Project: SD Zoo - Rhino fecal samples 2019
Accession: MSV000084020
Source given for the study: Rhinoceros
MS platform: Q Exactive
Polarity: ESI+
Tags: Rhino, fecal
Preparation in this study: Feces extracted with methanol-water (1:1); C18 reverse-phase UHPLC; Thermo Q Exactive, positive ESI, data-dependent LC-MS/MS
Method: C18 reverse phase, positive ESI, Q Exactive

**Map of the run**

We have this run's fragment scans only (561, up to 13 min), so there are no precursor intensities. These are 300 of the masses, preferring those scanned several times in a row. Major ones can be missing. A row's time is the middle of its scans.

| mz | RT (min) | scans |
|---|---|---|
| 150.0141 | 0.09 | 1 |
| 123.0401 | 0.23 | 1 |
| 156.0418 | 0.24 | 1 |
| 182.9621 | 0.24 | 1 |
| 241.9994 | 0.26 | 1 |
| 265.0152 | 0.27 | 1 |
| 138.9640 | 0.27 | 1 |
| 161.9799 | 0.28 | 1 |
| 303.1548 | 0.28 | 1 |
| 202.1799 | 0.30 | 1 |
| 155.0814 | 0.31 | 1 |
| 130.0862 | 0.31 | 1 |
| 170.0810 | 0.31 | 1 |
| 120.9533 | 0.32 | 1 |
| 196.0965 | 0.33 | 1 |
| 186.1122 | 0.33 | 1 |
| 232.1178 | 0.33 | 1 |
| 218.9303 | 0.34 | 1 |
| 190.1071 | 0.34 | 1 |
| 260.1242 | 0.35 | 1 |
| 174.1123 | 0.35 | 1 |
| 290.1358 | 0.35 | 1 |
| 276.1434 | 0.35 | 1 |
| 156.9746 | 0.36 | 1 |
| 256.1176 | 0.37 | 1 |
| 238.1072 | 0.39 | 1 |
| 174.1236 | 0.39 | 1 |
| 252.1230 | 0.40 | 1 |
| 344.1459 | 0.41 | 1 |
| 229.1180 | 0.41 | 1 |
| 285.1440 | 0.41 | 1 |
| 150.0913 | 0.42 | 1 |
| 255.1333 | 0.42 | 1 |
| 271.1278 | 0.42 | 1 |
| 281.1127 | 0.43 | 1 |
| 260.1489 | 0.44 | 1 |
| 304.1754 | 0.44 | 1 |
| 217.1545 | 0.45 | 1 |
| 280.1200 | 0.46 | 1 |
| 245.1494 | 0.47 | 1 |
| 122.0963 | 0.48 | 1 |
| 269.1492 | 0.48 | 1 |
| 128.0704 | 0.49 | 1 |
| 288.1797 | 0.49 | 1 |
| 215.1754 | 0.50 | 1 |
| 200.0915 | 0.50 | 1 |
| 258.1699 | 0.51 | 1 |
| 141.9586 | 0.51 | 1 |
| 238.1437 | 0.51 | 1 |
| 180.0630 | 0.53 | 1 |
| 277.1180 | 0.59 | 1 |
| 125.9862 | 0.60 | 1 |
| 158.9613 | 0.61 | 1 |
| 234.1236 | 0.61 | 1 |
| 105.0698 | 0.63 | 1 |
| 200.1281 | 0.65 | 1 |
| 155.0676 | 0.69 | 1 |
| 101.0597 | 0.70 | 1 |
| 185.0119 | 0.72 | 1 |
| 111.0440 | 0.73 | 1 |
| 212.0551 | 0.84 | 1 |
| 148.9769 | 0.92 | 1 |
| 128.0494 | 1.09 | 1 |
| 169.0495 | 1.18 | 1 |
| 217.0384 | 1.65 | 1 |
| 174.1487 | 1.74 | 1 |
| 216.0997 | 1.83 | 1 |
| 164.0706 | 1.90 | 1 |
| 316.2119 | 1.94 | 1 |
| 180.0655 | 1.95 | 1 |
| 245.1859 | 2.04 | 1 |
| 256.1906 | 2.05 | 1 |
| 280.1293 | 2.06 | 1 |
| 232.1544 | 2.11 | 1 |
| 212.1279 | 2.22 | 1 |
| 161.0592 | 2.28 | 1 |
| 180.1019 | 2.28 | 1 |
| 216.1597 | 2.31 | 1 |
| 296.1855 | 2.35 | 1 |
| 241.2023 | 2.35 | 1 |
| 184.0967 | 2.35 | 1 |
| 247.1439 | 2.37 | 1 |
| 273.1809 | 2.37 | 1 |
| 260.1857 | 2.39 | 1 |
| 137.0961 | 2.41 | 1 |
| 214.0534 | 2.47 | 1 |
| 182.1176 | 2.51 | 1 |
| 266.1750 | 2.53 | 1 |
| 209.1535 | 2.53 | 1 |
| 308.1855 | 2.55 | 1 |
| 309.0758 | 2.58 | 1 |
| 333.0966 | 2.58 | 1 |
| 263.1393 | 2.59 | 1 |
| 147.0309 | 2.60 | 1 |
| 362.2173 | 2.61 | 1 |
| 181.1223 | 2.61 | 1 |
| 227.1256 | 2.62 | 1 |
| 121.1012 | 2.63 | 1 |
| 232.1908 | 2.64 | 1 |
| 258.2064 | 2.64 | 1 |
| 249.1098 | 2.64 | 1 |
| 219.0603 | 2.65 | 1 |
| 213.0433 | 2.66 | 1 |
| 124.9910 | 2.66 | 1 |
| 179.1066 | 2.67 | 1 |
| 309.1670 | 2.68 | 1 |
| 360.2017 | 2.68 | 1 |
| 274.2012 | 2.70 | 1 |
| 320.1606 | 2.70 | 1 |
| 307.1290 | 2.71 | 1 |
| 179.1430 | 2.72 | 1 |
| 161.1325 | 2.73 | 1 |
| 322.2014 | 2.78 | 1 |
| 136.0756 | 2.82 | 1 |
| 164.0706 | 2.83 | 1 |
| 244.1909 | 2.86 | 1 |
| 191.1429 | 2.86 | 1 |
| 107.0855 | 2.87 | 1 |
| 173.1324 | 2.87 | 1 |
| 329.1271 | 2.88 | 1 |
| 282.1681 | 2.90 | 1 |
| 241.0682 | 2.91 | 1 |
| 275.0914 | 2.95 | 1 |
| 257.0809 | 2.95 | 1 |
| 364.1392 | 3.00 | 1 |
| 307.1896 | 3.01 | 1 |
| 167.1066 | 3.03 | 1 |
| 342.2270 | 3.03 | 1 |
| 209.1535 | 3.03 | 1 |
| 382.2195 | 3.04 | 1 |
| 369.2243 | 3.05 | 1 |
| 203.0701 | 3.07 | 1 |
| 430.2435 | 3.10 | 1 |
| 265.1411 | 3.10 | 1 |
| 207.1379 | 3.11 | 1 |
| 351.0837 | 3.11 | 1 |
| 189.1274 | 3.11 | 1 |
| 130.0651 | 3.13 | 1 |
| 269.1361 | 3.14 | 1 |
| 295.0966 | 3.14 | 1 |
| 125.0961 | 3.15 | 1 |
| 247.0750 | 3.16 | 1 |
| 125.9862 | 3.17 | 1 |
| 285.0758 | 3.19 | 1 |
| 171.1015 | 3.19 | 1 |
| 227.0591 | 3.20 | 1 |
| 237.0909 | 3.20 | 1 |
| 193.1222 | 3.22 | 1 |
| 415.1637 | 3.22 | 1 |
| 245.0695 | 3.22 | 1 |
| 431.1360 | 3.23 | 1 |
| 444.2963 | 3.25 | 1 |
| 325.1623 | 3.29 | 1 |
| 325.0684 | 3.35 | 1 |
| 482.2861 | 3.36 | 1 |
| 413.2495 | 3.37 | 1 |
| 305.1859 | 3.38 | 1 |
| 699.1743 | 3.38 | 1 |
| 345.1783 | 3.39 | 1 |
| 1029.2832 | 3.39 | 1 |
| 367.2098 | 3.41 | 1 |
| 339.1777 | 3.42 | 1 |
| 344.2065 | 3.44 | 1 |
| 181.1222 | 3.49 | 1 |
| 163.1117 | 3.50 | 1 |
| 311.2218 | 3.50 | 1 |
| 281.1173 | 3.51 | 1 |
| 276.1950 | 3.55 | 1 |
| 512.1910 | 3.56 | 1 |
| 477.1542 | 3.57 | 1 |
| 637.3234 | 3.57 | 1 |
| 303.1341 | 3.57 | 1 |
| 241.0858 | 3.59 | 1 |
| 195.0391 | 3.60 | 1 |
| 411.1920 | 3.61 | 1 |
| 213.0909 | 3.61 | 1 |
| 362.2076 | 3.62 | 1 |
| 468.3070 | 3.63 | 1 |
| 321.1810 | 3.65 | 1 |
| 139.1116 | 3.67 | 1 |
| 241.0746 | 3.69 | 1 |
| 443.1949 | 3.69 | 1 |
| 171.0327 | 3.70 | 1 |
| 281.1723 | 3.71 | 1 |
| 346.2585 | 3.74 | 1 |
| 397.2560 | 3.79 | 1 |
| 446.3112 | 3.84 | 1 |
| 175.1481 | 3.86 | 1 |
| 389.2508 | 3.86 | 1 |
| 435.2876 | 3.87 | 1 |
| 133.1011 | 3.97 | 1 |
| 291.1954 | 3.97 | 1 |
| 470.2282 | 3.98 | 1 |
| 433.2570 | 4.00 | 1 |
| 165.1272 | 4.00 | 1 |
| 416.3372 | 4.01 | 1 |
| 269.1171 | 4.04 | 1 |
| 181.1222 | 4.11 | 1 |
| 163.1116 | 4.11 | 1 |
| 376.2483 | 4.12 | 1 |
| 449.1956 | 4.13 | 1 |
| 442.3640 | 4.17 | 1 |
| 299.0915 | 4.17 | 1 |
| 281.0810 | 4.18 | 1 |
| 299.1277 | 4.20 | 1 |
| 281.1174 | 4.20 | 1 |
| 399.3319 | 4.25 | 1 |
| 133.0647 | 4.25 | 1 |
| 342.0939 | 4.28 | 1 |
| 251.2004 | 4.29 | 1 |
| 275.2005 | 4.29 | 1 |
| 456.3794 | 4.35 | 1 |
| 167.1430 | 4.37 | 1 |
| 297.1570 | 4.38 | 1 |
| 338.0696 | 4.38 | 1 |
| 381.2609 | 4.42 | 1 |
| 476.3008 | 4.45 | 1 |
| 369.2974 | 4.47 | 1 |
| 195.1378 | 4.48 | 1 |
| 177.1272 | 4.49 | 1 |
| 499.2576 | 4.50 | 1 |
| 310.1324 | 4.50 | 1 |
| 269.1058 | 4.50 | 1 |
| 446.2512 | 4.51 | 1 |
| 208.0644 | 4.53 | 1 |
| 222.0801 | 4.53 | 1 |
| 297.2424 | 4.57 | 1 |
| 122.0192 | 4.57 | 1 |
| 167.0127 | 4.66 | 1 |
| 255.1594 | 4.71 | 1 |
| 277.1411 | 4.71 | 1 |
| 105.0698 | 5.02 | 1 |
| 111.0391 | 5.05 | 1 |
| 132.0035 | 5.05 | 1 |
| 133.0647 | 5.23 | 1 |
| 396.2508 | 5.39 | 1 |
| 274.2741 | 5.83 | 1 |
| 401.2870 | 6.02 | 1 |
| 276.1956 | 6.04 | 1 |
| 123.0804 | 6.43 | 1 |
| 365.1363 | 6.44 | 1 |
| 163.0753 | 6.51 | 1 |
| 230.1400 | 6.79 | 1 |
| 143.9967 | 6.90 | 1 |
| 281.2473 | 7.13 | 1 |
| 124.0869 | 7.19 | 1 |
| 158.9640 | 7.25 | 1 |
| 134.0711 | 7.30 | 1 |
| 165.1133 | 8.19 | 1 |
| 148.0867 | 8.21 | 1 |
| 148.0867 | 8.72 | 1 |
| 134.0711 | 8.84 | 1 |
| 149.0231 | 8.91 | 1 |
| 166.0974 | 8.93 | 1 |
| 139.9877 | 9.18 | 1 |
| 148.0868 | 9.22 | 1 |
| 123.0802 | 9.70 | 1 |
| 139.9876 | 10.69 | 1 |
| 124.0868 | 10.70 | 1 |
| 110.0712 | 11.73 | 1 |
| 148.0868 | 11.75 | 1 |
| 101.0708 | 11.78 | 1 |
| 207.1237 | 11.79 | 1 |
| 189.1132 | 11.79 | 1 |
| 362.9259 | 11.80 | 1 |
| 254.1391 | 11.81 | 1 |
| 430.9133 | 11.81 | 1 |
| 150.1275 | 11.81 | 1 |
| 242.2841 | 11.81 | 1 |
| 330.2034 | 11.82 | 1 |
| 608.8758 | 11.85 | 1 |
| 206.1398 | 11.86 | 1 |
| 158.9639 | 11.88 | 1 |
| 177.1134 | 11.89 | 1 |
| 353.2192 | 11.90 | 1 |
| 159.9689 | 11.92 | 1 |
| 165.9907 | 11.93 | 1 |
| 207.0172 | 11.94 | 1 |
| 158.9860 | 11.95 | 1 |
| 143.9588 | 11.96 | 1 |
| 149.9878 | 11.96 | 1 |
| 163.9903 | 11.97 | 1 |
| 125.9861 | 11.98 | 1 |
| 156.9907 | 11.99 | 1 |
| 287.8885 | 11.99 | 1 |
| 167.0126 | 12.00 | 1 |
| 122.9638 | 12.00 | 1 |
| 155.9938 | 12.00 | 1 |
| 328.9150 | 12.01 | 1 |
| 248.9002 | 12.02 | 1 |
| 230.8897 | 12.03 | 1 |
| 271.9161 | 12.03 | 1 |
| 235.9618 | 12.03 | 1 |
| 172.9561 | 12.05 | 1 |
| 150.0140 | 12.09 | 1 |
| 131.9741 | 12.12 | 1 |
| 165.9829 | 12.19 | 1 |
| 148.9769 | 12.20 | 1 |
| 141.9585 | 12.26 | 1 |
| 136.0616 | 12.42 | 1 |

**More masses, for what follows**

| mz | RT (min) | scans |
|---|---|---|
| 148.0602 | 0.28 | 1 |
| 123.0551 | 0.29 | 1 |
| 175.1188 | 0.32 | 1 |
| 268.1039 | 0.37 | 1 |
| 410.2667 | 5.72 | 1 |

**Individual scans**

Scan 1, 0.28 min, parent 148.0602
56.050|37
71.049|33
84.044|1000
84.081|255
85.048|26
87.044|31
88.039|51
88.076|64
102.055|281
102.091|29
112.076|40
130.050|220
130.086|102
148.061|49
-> C5H9NO4, [M+H]+: glutamic acid or an isomer (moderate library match). NC(CCC(=O)O)C(=O)O.
Peak formulas, by exact mass:
- 148.061 C5H10NO4+ (precursor)
- 130.050 C5H8NO3+ loss of H2O
- 102.055 C4H8NO2+ loss of CH2O2
- 84.044 C4H6NO+ loss of CH2O2 + H2O
- 56.050 C3H6N+ loss of C2H4O4

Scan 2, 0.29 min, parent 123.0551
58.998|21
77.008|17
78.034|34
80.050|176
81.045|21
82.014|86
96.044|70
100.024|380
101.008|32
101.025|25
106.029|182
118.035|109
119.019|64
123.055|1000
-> [M+H]+ of C6H6N2O, probably Nicotinamide, NC(=O)c1cccnc1.

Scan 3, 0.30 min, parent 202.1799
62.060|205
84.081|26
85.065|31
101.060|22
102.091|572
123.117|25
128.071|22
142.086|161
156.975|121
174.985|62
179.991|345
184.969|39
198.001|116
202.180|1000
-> Likely 4-Hydroxy-1-(2-hydroxyethyl)-2,2,6,6-tetramethylpiperidine, CC1(C)CC(O)CC(C)(C)N1CCO or a close isomer (C11H23NO2, [M+H]+).

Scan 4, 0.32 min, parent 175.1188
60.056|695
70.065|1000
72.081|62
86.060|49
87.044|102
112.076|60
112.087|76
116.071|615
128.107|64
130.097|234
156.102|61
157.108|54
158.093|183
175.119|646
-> Level 2: Arginine | C6H14N4O2 | [M+H]+ | N=C(N)NCCCC(N)C(=O)O.
Peak formulas, by exact mass:
- 175.119 C6H15N4O2+ (precursor)
- 158.093 C6H12N3O2+ loss of NH3
- 157.108 C6H13N4O+ loss of H2O
- 130.097 C5H12N3O+ loss of CH3NO
- 116.071 C5H10NO2+ from *CCCC(N)C(=O)O
- 112.087 C5H10N3+ loss of CH5NO2
- 72.081 C4H10N+
- 70.065 C4H8N+

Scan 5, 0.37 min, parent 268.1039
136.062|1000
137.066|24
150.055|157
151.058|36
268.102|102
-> [M+H]+ of C10H13N5O4, probably Adenosine, Nc1ncnc2c1ncn2C1OC(CO)C(O)C1O.
Peak formulas, by exact mass:
- 268.102 C10H14N5O4+ (precursor)
- 150.055 C8H8NO2+
- 136.062 C5H6N5+ protonated adenine
Ranked candidates for C10H13N5O4 [M+H]+:
- Adenosine, Nc1ncnc2c1ncn2C1OC(CO)C(O)C1O (76%)
- something else (24%)

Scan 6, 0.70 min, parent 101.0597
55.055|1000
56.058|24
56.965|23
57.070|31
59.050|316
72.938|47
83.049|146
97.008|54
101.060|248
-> [M+H]+ of C5H8O2; best candidate, uncertain: 5-valerolactone, O=C1CCCCO1.
Peak formulas, by exact mass:
- 101.060 C5H9O2+ (precursor)
- 83.049 C5H7O+ loss of H2O
- 59.050 C3H7O+ loss of C2H2O
- 55.055 C4H7+ loss of CH2O2
Ranked candidates for C5H8O2 [M+H]+:
- 5-valerolactone, O=C1CCCCO1 (64%)
- Gamma-Valerolactone, CC1CCC(=O)O1 (5%)
- something else (31%)

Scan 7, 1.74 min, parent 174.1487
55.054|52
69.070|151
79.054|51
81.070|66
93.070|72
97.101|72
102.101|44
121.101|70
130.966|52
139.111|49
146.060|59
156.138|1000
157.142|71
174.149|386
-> [M+H]+ of C9H19NO2; best candidate, uncertain: 9-aminononanoic acid, NCCCCCCCCC(=O)O.
Peak formulas, by exact mass:
- 174.149 C9H20NO2+ (precursor)
- 156.138 C9H18NO+ loss of H2O
- 121.101 C9H13+ loss of 2 H2O + NH3
- 97.101 C7H13+ loss of C2H7NO2
- 93.070 C7H9+
- 81.070 C6H9+
- 79.054 C6H7+
- 69.070 C5H9+
- 55.054 C4H7+
Ranked candidates for C9H19NO2 [M+H]+:
- 9-aminononanoic acid, NCCCCCCCCC(=O)O (65%)
- something else (35%)

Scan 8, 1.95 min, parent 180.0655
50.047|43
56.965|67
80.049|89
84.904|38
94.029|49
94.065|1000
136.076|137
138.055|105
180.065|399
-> [M+H]+ of C9H9NO3, probably 4-Acetamidobenzoic acid, CC(=O)Nc1ccc(C(=O)O)cc1.
Peak formulas, by exact mass:
- 180.065 C9H10NO3+ (precursor)
- 138.055 C7H8NO2+ loss of C2H2O
- 136.076 C8H10NO+ loss of CO2
- 94.065 C6H8N+ loss of C3H2O3
- 94.029 C5H4NO+ loss of C4H6O2
- 80.049 C5H6N+
Ranked candidates for C9H9NO3 [M+H]+:
- 4-Acetamidobenzoic acid, CC(=O)Nc1ccc(C(=O)O)cc1 (88%)
- something else (12%)

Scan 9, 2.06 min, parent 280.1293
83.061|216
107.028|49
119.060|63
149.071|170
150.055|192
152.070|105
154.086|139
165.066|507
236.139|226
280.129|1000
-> Level 4: C13H17N3O4 | [M+H]+.
Peak formulas, by exact mass:
- 280.129 C13H18N3O4+ (precursor)
- 236.139 C12H18N3O2+ loss of CO2
- 165.066 C8H9N2O2+
- 154.086 C8H12NO2+
- 152.070 C8H10NO2+
- 150.055 C8H8NO2+
- 149.071 C8H9N2O+
- 119.060 C7H7N2+
- 83.061 C4H7N2+

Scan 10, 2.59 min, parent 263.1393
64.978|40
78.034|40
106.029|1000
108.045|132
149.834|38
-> C14H19N2O3+; most likely C14H18N2O3 as [M+H]+. No structure assigned.
Peak formulas, by exact mass:
- 108.045 C6H6NO+
- 106.029 C6H4NO+
- 78.034 C5H4N+
Ranked candidates for C14H18N2O3 [M+H]+:
- 3-[1-(pyridine-3-carbonyl)piperidin-3-yl]propanoic acid, O=C(O)CCC1CCCN(C(=O)c2cccnc2)C1 (23%)
- 3-[1-(pyridine-3-carbonyl)piperidin-4-yl]propanoic acid, O=C(O)CCC1CCN(C(=O)c2cccnc2)CC1 (6%)
- something else (71%)

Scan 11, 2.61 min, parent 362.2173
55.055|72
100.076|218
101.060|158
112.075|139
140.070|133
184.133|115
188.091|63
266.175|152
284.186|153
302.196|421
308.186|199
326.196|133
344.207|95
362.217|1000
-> C17H32NO7+; most likely C17H31NO7 as [M+H]+. No structure assigned.
Peak formulas, by exact mass:
- 362.217 C17H32NO7+ (precursor)
- 344.207 C17H30NO6+ loss of H2O
- 326.196 C17H28NO5+ loss of 2 H2O
- 308.186 C17H26NO4+ loss of 3 H2O
- 302.196 C15H28NO5+ loss of C2H4O2
- 284.186 C15H26NO4+ loss of C2H6O3
- 266.175 C15H24NO3+
- 188.091 C8H14NO4+
- 184.133 C10H18NO2+
- 140.070 C7H10NO2+
- 112.075 C6H10NO+
- 101.060 C5H9O2+
- 100.076 C5H10NO+
- 55.055 C4H7+

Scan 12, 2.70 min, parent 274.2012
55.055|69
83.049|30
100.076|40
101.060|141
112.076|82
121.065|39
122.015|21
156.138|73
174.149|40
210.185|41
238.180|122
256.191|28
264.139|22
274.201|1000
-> C14H28NO4+; most likely C14H27NO4 as [M+H]+. No structure assigned. Likely class: Fatty Acyls.
Peak formulas, by exact mass:
- 274.201 C14H28NO4+ (precursor)
- 256.191 C14H26NO3+ loss of H2O
- 238.180 C14H24NO2+ loss of 2 H2O
- 210.185 C13H24NO+ loss of CH2O2 + H2O
- 174.149 C9H20NO2+
- 156.138 C9H18NO+
- 121.065 C8H9O+
- 112.076 C6H10NO+
- 101.060 C5H9O2+
- 100.076 C5H10NO+
- 83.049 C5H7O+
- 55.055 C4H7+
Ranked candidates for C14H27NO4 [M+H]+:
- O=C(O)CCCCCCCCNCCCCC(=O)O (in silico) (16%)
- something else (84%)

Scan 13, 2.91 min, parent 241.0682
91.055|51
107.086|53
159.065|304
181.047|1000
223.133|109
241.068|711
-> Best structure, with high confidence: triacetin, CC(=O)OCC(COC(C)=O)OC(C)=O (C9H14O6, [M+Na]+).
Peak formulas, by exact mass:
- 241.068 C9H14NaO6+ (precursor)
- 181.047 C7H10NaO4+ loss of C2H4O2
- 159.065 C7H11O4+ loss of C2H3NaO2
- 91.055 C7H7+
Ranked candidates for C9H14O6 [M+Na]+:
- triacetin, CC(=O)OCC(COC(C)=O)OC(C)=O (92%)
- something else (8%)

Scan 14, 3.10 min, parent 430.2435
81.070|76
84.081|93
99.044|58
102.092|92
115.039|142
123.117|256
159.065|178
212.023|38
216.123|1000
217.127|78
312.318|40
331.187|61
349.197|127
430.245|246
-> [M+H]+ of C21H35NO8, probably COC(=O)CCC(=O)OCCN1C(C)(C)CC(OC(=O)CCC(=O)OC)CC1(C)C.
Peak formulas, by exact mass:
- 430.245 C21H36NO8+ (precursor)
- 216.123 C10H18NO4+
- 159.065 C7H11O4+ from *CCOC(=O)CCC(=O)OC
- 123.117 C9H15+
- 115.039 C5H7O3+ from *C(=O)CCC(=O)OC
- 102.092 C5H12NO+
- 99.044 C5H7O2+
- 84.081 C5H10N+ tetrahydropyridinium (piperidine type)
- 81.070 C6H9+
Ranked candidates for C21H35NO8 [M+H]+:
- COC(=O)CCC(=O)OCCN1C(C)(C)CC(OC(=O)CCC(=O)OC)CC1(C)C (76%)
- something else (24%)

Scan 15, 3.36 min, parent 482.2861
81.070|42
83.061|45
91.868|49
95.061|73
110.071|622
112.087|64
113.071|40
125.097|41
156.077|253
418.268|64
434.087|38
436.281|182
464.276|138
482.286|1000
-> C24H40N3O7+; most likely C24H39N3O7 as [M+H]+. No structure assigned.
Peak formulas, by exact mass:
- 482.286 C24H40N3O7+ (precursor)
- 464.276 C24H38N3O6+ loss of H2O
- 436.281 C23H38N3O5+ loss of CH2O2
- 156.077 C6H10N3O2+
- 113.071 C5H9N2O+
- 112.087 C5H10N3+
- 110.071 C5H8N3+
- 95.061 C5H7N2+
- 83.061 C4H7N2+
- 81.070 C6H9+

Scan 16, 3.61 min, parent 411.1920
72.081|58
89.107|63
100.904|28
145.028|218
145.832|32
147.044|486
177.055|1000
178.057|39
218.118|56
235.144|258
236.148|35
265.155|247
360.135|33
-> [M+H]+ of C23H26N2O5, probably COc1cc(C=CC(=O)NCCCCNC(=O)C=Cc2ccc(O)cc2)ccc1O.
Peak formulas, by exact mass:
- 265.155 C14H21N2O3+
- 235.144 C13H19N2O2+ from *NCCCCNC(=O)C=Cc1ccc(O)cc1
- 218.118 C13H16NO2+ from *CCCCNC(=O)C=Cc1ccc(O)cc1
- 177.055 C10H9O3+ feruloyl acylium
- 147.044 C9H7O2+ coumaroyl acylium
- 145.028 C9H5O2+
- 89.107 C4H13N2+
- 72.081 C4H10N+
Ranked candidates for C23H26N2O5 [M+H]+:
- COc1cc(C=CC(=O)NCCCCNC(=O)C=Cc2ccc(O)cc2)ccc1O (72%)
- Coumaroyl feruloylputrescine, COc1cc(C=CC(=O)N(CCCCN)C(=O)C=Cc2ccc(O)cc2)ccc1O (4%)
- something else (24%)

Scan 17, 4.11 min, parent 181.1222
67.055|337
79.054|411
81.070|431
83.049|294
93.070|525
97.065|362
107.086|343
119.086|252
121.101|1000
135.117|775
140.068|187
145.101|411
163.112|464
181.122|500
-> C11H17O2+; most likely C11H16O2 as [M+H]+. No structure assigned.
Peak formulas, by exact mass:
- 181.122 C11H17O2+ (precursor)
- 163.112 C11H15O+ loss of H2O
- 145.101 C11H13+ loss of 2 H2O
- 135.117 C10H15+ loss of CH2O2
- 121.101 C9H13+ loss of C2H4O2
- 119.086 C9H11+ loss of C2H6O2
- 107.086 C8H11+ loss of C3H6O2
- 97.065 C6H9O+ loss of C5H8O
- 93.070 C7H9+ loss of C4H8O2
- 83.049 C5H7O+ loss of C6H10O
- 81.070 C6H9+
- 79.054 C6H7+
- 67.055 C5H7+

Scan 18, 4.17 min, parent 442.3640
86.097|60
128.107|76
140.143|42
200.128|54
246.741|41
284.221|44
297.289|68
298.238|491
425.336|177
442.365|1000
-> C24H48N3O4+; most likely C24H47N3O4 as [M+H]+. No structure assigned. A better scan would help confirm this.
Peak formulas, by exact mass:
- 442.365 C24H48N3O4+ (precursor)
- 425.336 C24H45N2O4+ loss of NH3
- 298.238 C17H32NO3+
- 297.289 C18H37N2O+
- 284.221 C16H30NO3+
- 200.128 C10H18NO3+
- 140.143 C9H18N+
- 128.107 C7H14NO+
- 86.097 C5H12N+

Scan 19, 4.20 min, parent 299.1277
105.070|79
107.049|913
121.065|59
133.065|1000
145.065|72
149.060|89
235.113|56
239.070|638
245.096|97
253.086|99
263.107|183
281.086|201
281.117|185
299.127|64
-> C18H18O4, [M+H]+: Enterolactone or an isomer (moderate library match). O=C1OCC(Cc2cccc(O)c2)C1Cc1cccc(O)c1.
Peak formulas, by exact mass:
- 299.127 C18H19O4+ (precursor)
- 281.117 C18H17O3+ loss of H2O
- 263.107 C18H15O2+ loss of 2 H2O
- 245.096 C18H13O+ loss of 3 H2O
- 235.113 C17H15O+ loss of CH2O2 + H2O
- 149.060 C9H9O2+
- 145.065 C10H9O+
- 133.065 C9H9O+
- 121.065 C8H9O+
- 107.049 C7H7O+
- 105.070 C8H9+

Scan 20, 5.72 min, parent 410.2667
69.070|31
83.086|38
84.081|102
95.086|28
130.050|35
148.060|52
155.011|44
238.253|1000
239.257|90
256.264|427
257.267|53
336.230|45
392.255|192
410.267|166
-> Lipid LPE O-14:1 (C19H40NO6P, [M+H]+); chains and positions are not fixed.
Peak formulas, by exact mass:
- 410.267 C19H41NO6P+ (precursor)
- 392.255 C19H39NO5P+ loss of H2O
- 336.230 C16H35NO4P+ loss of C3H6O2
- 256.264 C16H34NO+
- 238.253 C16H32N+
- 155.011 C3H8O5P+
- 84.081 C5H10N+

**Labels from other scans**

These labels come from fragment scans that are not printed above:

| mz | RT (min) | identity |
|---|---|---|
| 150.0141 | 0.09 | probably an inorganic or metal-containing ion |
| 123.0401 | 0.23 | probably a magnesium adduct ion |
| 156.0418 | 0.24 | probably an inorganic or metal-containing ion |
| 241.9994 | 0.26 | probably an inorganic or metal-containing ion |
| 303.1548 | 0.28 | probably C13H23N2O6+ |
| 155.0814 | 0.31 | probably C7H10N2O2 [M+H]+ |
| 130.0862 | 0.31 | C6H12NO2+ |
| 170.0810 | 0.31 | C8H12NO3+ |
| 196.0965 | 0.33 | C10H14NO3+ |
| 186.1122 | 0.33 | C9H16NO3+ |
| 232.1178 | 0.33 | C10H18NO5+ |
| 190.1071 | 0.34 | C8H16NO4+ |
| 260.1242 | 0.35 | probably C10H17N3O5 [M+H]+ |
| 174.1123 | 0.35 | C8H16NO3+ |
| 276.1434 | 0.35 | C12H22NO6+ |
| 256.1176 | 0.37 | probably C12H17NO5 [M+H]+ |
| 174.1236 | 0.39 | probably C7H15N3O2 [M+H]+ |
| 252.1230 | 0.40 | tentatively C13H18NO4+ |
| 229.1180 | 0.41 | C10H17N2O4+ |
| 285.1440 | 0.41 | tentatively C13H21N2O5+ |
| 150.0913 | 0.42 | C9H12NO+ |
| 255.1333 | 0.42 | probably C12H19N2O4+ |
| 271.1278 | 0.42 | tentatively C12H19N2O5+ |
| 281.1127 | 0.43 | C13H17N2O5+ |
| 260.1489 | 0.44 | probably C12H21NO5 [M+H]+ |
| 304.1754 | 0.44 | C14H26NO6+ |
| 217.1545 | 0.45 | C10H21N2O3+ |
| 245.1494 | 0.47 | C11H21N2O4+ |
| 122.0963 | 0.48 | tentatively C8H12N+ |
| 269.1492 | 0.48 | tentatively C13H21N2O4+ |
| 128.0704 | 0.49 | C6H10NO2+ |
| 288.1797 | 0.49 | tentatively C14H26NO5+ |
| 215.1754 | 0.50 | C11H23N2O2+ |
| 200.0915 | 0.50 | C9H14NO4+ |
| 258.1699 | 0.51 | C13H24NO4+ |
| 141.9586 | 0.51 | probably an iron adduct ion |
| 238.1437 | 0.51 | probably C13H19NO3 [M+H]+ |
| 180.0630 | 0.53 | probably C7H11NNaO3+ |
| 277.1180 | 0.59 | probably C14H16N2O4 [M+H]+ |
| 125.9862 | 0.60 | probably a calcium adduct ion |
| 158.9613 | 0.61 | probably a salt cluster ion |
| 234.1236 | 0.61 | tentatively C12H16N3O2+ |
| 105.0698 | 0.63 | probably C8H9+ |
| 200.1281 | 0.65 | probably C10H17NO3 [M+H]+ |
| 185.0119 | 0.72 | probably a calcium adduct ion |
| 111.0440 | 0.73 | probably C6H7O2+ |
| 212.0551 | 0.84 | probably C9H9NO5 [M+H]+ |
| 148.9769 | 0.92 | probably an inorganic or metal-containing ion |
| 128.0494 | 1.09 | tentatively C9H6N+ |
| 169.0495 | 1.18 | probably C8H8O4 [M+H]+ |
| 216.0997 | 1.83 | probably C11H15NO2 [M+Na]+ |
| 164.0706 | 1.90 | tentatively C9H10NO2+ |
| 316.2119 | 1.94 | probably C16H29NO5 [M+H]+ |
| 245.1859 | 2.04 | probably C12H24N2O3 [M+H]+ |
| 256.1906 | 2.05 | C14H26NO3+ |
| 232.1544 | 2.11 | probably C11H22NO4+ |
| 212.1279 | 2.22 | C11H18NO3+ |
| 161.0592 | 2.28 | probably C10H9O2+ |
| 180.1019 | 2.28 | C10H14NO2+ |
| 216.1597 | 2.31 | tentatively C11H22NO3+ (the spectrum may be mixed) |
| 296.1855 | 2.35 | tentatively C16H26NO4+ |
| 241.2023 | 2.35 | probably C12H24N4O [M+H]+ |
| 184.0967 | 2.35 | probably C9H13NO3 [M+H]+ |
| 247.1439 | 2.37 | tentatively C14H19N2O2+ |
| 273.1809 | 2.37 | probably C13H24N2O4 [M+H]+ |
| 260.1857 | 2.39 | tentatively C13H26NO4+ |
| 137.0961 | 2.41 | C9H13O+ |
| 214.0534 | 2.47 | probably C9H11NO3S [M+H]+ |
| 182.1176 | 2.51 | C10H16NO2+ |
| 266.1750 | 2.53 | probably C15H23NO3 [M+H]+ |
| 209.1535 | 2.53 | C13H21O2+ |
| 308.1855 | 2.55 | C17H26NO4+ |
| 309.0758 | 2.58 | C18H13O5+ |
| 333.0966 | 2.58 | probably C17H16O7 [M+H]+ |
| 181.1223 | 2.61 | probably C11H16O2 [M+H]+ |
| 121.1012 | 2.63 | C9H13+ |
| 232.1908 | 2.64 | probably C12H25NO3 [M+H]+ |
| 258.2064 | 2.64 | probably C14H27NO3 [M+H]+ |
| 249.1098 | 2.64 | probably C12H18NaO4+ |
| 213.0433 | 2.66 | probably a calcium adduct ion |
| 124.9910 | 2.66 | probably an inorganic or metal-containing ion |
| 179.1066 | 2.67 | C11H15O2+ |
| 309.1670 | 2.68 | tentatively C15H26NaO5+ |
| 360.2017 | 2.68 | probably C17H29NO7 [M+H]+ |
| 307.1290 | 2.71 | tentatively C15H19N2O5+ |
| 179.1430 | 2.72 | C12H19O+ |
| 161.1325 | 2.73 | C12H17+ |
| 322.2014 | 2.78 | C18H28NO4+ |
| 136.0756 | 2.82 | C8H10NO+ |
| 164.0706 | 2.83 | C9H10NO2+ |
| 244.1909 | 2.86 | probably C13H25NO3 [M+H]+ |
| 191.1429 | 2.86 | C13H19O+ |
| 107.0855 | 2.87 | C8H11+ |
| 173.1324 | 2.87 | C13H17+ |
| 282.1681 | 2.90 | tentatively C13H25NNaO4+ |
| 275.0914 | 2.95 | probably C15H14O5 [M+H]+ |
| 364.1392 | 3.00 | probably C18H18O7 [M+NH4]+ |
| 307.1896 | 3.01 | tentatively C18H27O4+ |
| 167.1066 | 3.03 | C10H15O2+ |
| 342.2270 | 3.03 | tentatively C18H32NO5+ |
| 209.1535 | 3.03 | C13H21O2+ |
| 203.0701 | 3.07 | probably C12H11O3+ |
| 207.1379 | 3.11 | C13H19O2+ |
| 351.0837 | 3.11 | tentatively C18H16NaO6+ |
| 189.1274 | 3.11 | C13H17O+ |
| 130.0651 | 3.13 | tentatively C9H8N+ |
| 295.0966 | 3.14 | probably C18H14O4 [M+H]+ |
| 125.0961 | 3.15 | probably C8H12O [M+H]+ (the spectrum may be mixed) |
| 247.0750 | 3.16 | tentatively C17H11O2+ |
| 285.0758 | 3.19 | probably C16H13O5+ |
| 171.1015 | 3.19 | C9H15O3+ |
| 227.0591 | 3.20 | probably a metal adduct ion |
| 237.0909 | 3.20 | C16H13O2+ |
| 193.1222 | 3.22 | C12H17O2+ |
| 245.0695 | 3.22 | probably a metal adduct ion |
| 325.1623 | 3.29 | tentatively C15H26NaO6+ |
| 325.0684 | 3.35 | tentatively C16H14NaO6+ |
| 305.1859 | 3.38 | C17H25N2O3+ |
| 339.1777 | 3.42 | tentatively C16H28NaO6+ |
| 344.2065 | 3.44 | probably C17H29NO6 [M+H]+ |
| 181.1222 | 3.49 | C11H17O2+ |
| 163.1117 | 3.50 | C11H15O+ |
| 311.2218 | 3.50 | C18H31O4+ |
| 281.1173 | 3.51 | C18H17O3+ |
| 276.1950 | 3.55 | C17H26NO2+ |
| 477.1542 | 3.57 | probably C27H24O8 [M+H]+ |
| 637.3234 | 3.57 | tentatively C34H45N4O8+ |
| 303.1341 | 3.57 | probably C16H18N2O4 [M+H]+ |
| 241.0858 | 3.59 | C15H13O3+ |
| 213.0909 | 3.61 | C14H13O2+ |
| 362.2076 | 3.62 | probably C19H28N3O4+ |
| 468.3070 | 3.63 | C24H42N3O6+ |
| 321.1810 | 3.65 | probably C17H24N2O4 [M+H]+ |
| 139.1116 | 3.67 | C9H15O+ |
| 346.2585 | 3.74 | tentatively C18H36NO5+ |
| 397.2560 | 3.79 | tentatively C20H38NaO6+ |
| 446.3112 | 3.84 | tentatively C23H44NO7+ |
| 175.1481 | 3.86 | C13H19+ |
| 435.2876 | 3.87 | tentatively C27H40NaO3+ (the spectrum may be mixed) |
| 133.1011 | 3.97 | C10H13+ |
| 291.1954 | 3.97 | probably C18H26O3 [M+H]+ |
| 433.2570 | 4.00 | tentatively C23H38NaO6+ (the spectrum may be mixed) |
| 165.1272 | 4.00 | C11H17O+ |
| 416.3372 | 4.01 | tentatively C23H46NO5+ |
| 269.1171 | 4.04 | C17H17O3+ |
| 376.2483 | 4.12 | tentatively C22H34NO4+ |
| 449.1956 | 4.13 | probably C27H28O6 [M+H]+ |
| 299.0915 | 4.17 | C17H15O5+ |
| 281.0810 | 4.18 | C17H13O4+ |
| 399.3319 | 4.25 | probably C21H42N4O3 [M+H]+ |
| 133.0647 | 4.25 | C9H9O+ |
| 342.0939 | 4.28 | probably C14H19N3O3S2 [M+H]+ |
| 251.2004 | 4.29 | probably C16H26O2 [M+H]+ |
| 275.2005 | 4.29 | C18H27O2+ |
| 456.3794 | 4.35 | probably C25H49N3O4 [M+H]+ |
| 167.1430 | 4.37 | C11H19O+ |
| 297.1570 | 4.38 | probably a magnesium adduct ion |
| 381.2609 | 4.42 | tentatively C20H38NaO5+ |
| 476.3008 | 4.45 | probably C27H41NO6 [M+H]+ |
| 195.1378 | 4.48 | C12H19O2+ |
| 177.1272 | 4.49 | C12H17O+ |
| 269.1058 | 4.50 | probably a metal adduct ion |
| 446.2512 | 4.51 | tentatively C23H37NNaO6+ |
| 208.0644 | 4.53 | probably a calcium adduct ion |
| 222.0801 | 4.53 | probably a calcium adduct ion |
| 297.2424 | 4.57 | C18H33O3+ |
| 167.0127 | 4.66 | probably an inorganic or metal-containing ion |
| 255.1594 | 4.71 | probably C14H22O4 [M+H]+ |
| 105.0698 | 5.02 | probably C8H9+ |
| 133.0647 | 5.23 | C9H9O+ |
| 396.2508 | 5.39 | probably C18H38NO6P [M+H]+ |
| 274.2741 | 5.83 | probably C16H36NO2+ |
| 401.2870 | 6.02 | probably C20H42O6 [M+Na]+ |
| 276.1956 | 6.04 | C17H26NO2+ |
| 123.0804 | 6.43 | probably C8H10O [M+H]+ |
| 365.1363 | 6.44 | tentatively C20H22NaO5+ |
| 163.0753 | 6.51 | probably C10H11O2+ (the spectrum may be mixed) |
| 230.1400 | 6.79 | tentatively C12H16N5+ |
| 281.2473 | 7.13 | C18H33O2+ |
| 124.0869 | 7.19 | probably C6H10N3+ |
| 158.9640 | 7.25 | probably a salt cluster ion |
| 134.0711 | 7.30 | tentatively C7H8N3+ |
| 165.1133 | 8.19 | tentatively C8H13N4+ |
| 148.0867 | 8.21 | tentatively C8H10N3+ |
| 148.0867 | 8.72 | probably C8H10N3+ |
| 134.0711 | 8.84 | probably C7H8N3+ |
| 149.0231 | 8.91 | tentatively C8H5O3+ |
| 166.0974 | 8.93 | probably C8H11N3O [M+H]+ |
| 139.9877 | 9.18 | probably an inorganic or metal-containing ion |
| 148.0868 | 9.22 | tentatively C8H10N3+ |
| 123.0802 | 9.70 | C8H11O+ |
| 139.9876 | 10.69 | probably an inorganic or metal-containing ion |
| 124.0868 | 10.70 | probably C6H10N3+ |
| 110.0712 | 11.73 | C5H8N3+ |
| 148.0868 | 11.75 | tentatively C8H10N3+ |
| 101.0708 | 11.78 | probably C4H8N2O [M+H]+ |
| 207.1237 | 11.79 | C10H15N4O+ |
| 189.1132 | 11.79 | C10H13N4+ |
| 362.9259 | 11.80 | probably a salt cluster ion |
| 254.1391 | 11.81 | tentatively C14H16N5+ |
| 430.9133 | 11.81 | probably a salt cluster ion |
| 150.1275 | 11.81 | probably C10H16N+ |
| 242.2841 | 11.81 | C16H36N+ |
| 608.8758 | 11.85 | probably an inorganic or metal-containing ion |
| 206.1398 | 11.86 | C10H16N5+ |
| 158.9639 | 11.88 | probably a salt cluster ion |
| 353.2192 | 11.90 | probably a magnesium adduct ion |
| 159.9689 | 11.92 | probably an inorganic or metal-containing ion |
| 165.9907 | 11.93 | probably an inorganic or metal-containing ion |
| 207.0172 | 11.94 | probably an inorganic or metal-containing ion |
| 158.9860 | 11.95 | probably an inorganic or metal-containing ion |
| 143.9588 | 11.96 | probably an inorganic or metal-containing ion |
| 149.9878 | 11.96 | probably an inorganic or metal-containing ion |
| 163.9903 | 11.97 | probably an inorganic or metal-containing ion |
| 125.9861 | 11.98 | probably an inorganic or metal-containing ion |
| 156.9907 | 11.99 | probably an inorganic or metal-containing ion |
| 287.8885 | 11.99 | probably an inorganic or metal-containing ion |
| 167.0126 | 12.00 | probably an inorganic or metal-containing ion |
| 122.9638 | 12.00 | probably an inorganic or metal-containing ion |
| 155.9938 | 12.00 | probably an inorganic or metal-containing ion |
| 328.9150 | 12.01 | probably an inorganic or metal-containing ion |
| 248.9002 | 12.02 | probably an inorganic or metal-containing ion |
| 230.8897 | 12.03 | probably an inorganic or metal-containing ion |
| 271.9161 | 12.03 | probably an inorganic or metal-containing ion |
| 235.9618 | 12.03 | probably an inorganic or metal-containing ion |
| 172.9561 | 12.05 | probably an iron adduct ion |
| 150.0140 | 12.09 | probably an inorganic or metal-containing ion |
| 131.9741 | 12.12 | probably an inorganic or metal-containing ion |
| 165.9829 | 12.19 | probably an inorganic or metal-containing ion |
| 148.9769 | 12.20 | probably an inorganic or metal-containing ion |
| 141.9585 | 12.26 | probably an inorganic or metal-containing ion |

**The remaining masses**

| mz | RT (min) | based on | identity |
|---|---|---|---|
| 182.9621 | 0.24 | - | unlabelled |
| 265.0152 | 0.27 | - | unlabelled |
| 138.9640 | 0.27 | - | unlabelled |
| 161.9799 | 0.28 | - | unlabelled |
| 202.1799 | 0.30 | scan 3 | likely 4-Hydroxy-1-(2-hydroxyethyl)-2,2,6,6-tetramethylpiperidine or an isomer, C11H23NO2 [M+H]+, usually a lab contaminant |
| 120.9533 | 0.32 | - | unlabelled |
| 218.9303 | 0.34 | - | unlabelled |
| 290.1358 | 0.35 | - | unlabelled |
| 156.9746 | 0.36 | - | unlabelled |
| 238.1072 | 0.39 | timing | probably [M+H-H2O]+ of the molecule that gives 256.1176 (C12H17NO5) |
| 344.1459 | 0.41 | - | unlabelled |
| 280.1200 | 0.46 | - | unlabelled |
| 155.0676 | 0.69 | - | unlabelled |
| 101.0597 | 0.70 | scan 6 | tentatively 5-valerolactone, C5H8O2 [M+H]+ |
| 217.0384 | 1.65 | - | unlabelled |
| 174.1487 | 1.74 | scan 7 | tentatively 9-aminononanoic acid, C9H19NO2 [M+H]+ |
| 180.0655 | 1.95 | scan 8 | likely 4-Acetamidobenzoic acid, C9H9NO3 [M+H]+ |
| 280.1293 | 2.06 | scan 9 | probably C13H17N3O4 [M+H]+ |
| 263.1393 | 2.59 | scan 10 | probably C14H18N2O3 [M+H]+ |
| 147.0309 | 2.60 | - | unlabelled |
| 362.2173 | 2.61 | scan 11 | probably C17H31NO7 [M+H]+ |
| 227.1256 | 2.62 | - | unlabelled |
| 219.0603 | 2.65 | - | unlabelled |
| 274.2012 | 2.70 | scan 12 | probably C14H27NO4 [M+H]+ |
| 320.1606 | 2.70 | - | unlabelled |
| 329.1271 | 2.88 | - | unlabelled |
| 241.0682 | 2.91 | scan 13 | triacetin, C9H14O6 [M+Na]+ |
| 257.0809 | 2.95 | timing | probably [M+H-H2O]+ of the molecule that gives 275.0914 (C15H14O5) |
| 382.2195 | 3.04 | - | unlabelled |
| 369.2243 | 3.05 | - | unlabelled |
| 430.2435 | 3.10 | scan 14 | likely COC(=O)CCC(=O)OCCN1C(C)(C)CC(OC(=O)CCC(=O)OC)CC1(C)C, C21H35NO8 [M+H]+, usually a lab contaminant |
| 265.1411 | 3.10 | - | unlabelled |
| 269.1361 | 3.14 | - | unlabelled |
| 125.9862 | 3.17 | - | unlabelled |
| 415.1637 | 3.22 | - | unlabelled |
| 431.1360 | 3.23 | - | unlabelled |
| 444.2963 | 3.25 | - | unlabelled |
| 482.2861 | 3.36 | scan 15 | probably C24H39N3O7 [M+H]+ |
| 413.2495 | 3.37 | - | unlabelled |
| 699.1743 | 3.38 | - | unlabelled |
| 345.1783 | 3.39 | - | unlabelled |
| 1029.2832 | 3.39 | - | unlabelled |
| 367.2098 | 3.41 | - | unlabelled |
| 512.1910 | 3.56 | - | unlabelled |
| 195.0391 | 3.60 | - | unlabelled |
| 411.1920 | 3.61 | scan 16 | likely COc1cc(C=CC(=O)NCCCCNC(=O)C=Cc2ccc(O)cc2)ccc1O, C23H26N2O5 [M+H]+ |
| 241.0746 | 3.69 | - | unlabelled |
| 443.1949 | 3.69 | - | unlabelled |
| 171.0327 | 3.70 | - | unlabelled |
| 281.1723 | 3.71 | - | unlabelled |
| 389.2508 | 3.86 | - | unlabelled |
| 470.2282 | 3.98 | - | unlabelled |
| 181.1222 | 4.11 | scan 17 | probably C11H16O2 [M+H]+ |
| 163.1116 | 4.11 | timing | probably [M+H-H2O]+ of the molecule that gives 181.1222 (C11H16O2) |
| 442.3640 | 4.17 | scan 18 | probably C24H47N3O4 [M+H]+ |
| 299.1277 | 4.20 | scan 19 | tentatively Enterolactone or an isomer, C18H18O4 [M+H]+ |
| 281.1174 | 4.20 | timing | probably [M+H-H2O]+ of the molecule that gives 299.1277 (tentatively Enterolactone or an isomer) |
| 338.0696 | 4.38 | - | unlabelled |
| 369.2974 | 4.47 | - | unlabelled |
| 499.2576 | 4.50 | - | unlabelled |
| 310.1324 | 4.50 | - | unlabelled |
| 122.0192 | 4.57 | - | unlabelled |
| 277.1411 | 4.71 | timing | probably [M+Na]+ of the molecule that gives 255.1594 (C14H22O4) |
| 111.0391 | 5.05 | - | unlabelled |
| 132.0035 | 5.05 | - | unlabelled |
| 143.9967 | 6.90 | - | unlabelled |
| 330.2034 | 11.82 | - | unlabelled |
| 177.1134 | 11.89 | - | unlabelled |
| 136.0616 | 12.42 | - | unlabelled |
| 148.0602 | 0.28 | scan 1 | tentatively glutamic acid or an isomer, C5H9NO4 [M+H]+ |
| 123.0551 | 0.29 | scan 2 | likely Nicotinamide, C6H6N2O [M+H]+ |
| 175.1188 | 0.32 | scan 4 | putatively Arginine, C6H14N4O2 [M+H]+ |
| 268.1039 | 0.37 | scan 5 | likely Adenosine, C10H13N5O4 [M+H]+ |
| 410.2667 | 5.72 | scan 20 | LPE O-14:1, C19H40NO6P [M+H]+ |

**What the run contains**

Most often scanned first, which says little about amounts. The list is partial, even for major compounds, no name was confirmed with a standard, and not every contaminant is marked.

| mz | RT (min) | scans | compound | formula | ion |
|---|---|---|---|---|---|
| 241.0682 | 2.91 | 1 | triacetin | C9H14O6 | [M+Na]+ |
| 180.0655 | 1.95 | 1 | likely 4-Acetamidobenzoic acid | C9H9NO3 | [M+H]+ |
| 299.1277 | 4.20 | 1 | tentatively Enterolactone or an isomer | C18H18O4 | [M+H]+ |
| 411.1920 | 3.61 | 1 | likely COc1cc(C=CC(=O)NCCCCNC(=O)C=Cc2ccc(O)cc2)ccc1O | C23H26N2O5 | [M+H]+ |
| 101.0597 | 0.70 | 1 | tentatively 5-valerolactone | C5H8O2 | [M+H]+ |
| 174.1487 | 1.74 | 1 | tentatively 9-aminononanoic acid | C9H19NO2 | [M+H]+ |
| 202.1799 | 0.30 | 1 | likely 4-Hydroxy-1-(2-hydroxyethyl)-2,2,6,6-tetramethylpiperidine or an isomer, usually a lab contaminant | C11H23NO2 | [M+H]+ |
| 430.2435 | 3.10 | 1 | likely COC(=O)CCC(=O)OCCN1C(C)(C)CC(OC(=O)CCC(=O)OC)CC1(C)C, usually a lab contaminant | C21H35NO8 | [M+H]+ |
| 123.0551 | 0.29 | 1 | likely Nicotinamide | C6H6N2O | [M+H]+ |
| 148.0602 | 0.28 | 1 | tentatively glutamic acid or an isomer | C5H9NO4 | [M+H]+ |
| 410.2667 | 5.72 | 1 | LPE O-14:1 | C19H40NO6P | [M+H]+ |
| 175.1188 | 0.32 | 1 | putatively Arginine | C6H14N4O2 | [M+H]+ |
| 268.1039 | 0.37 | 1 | likely Adenosine | C10H13N5O4 | [M+H]+ |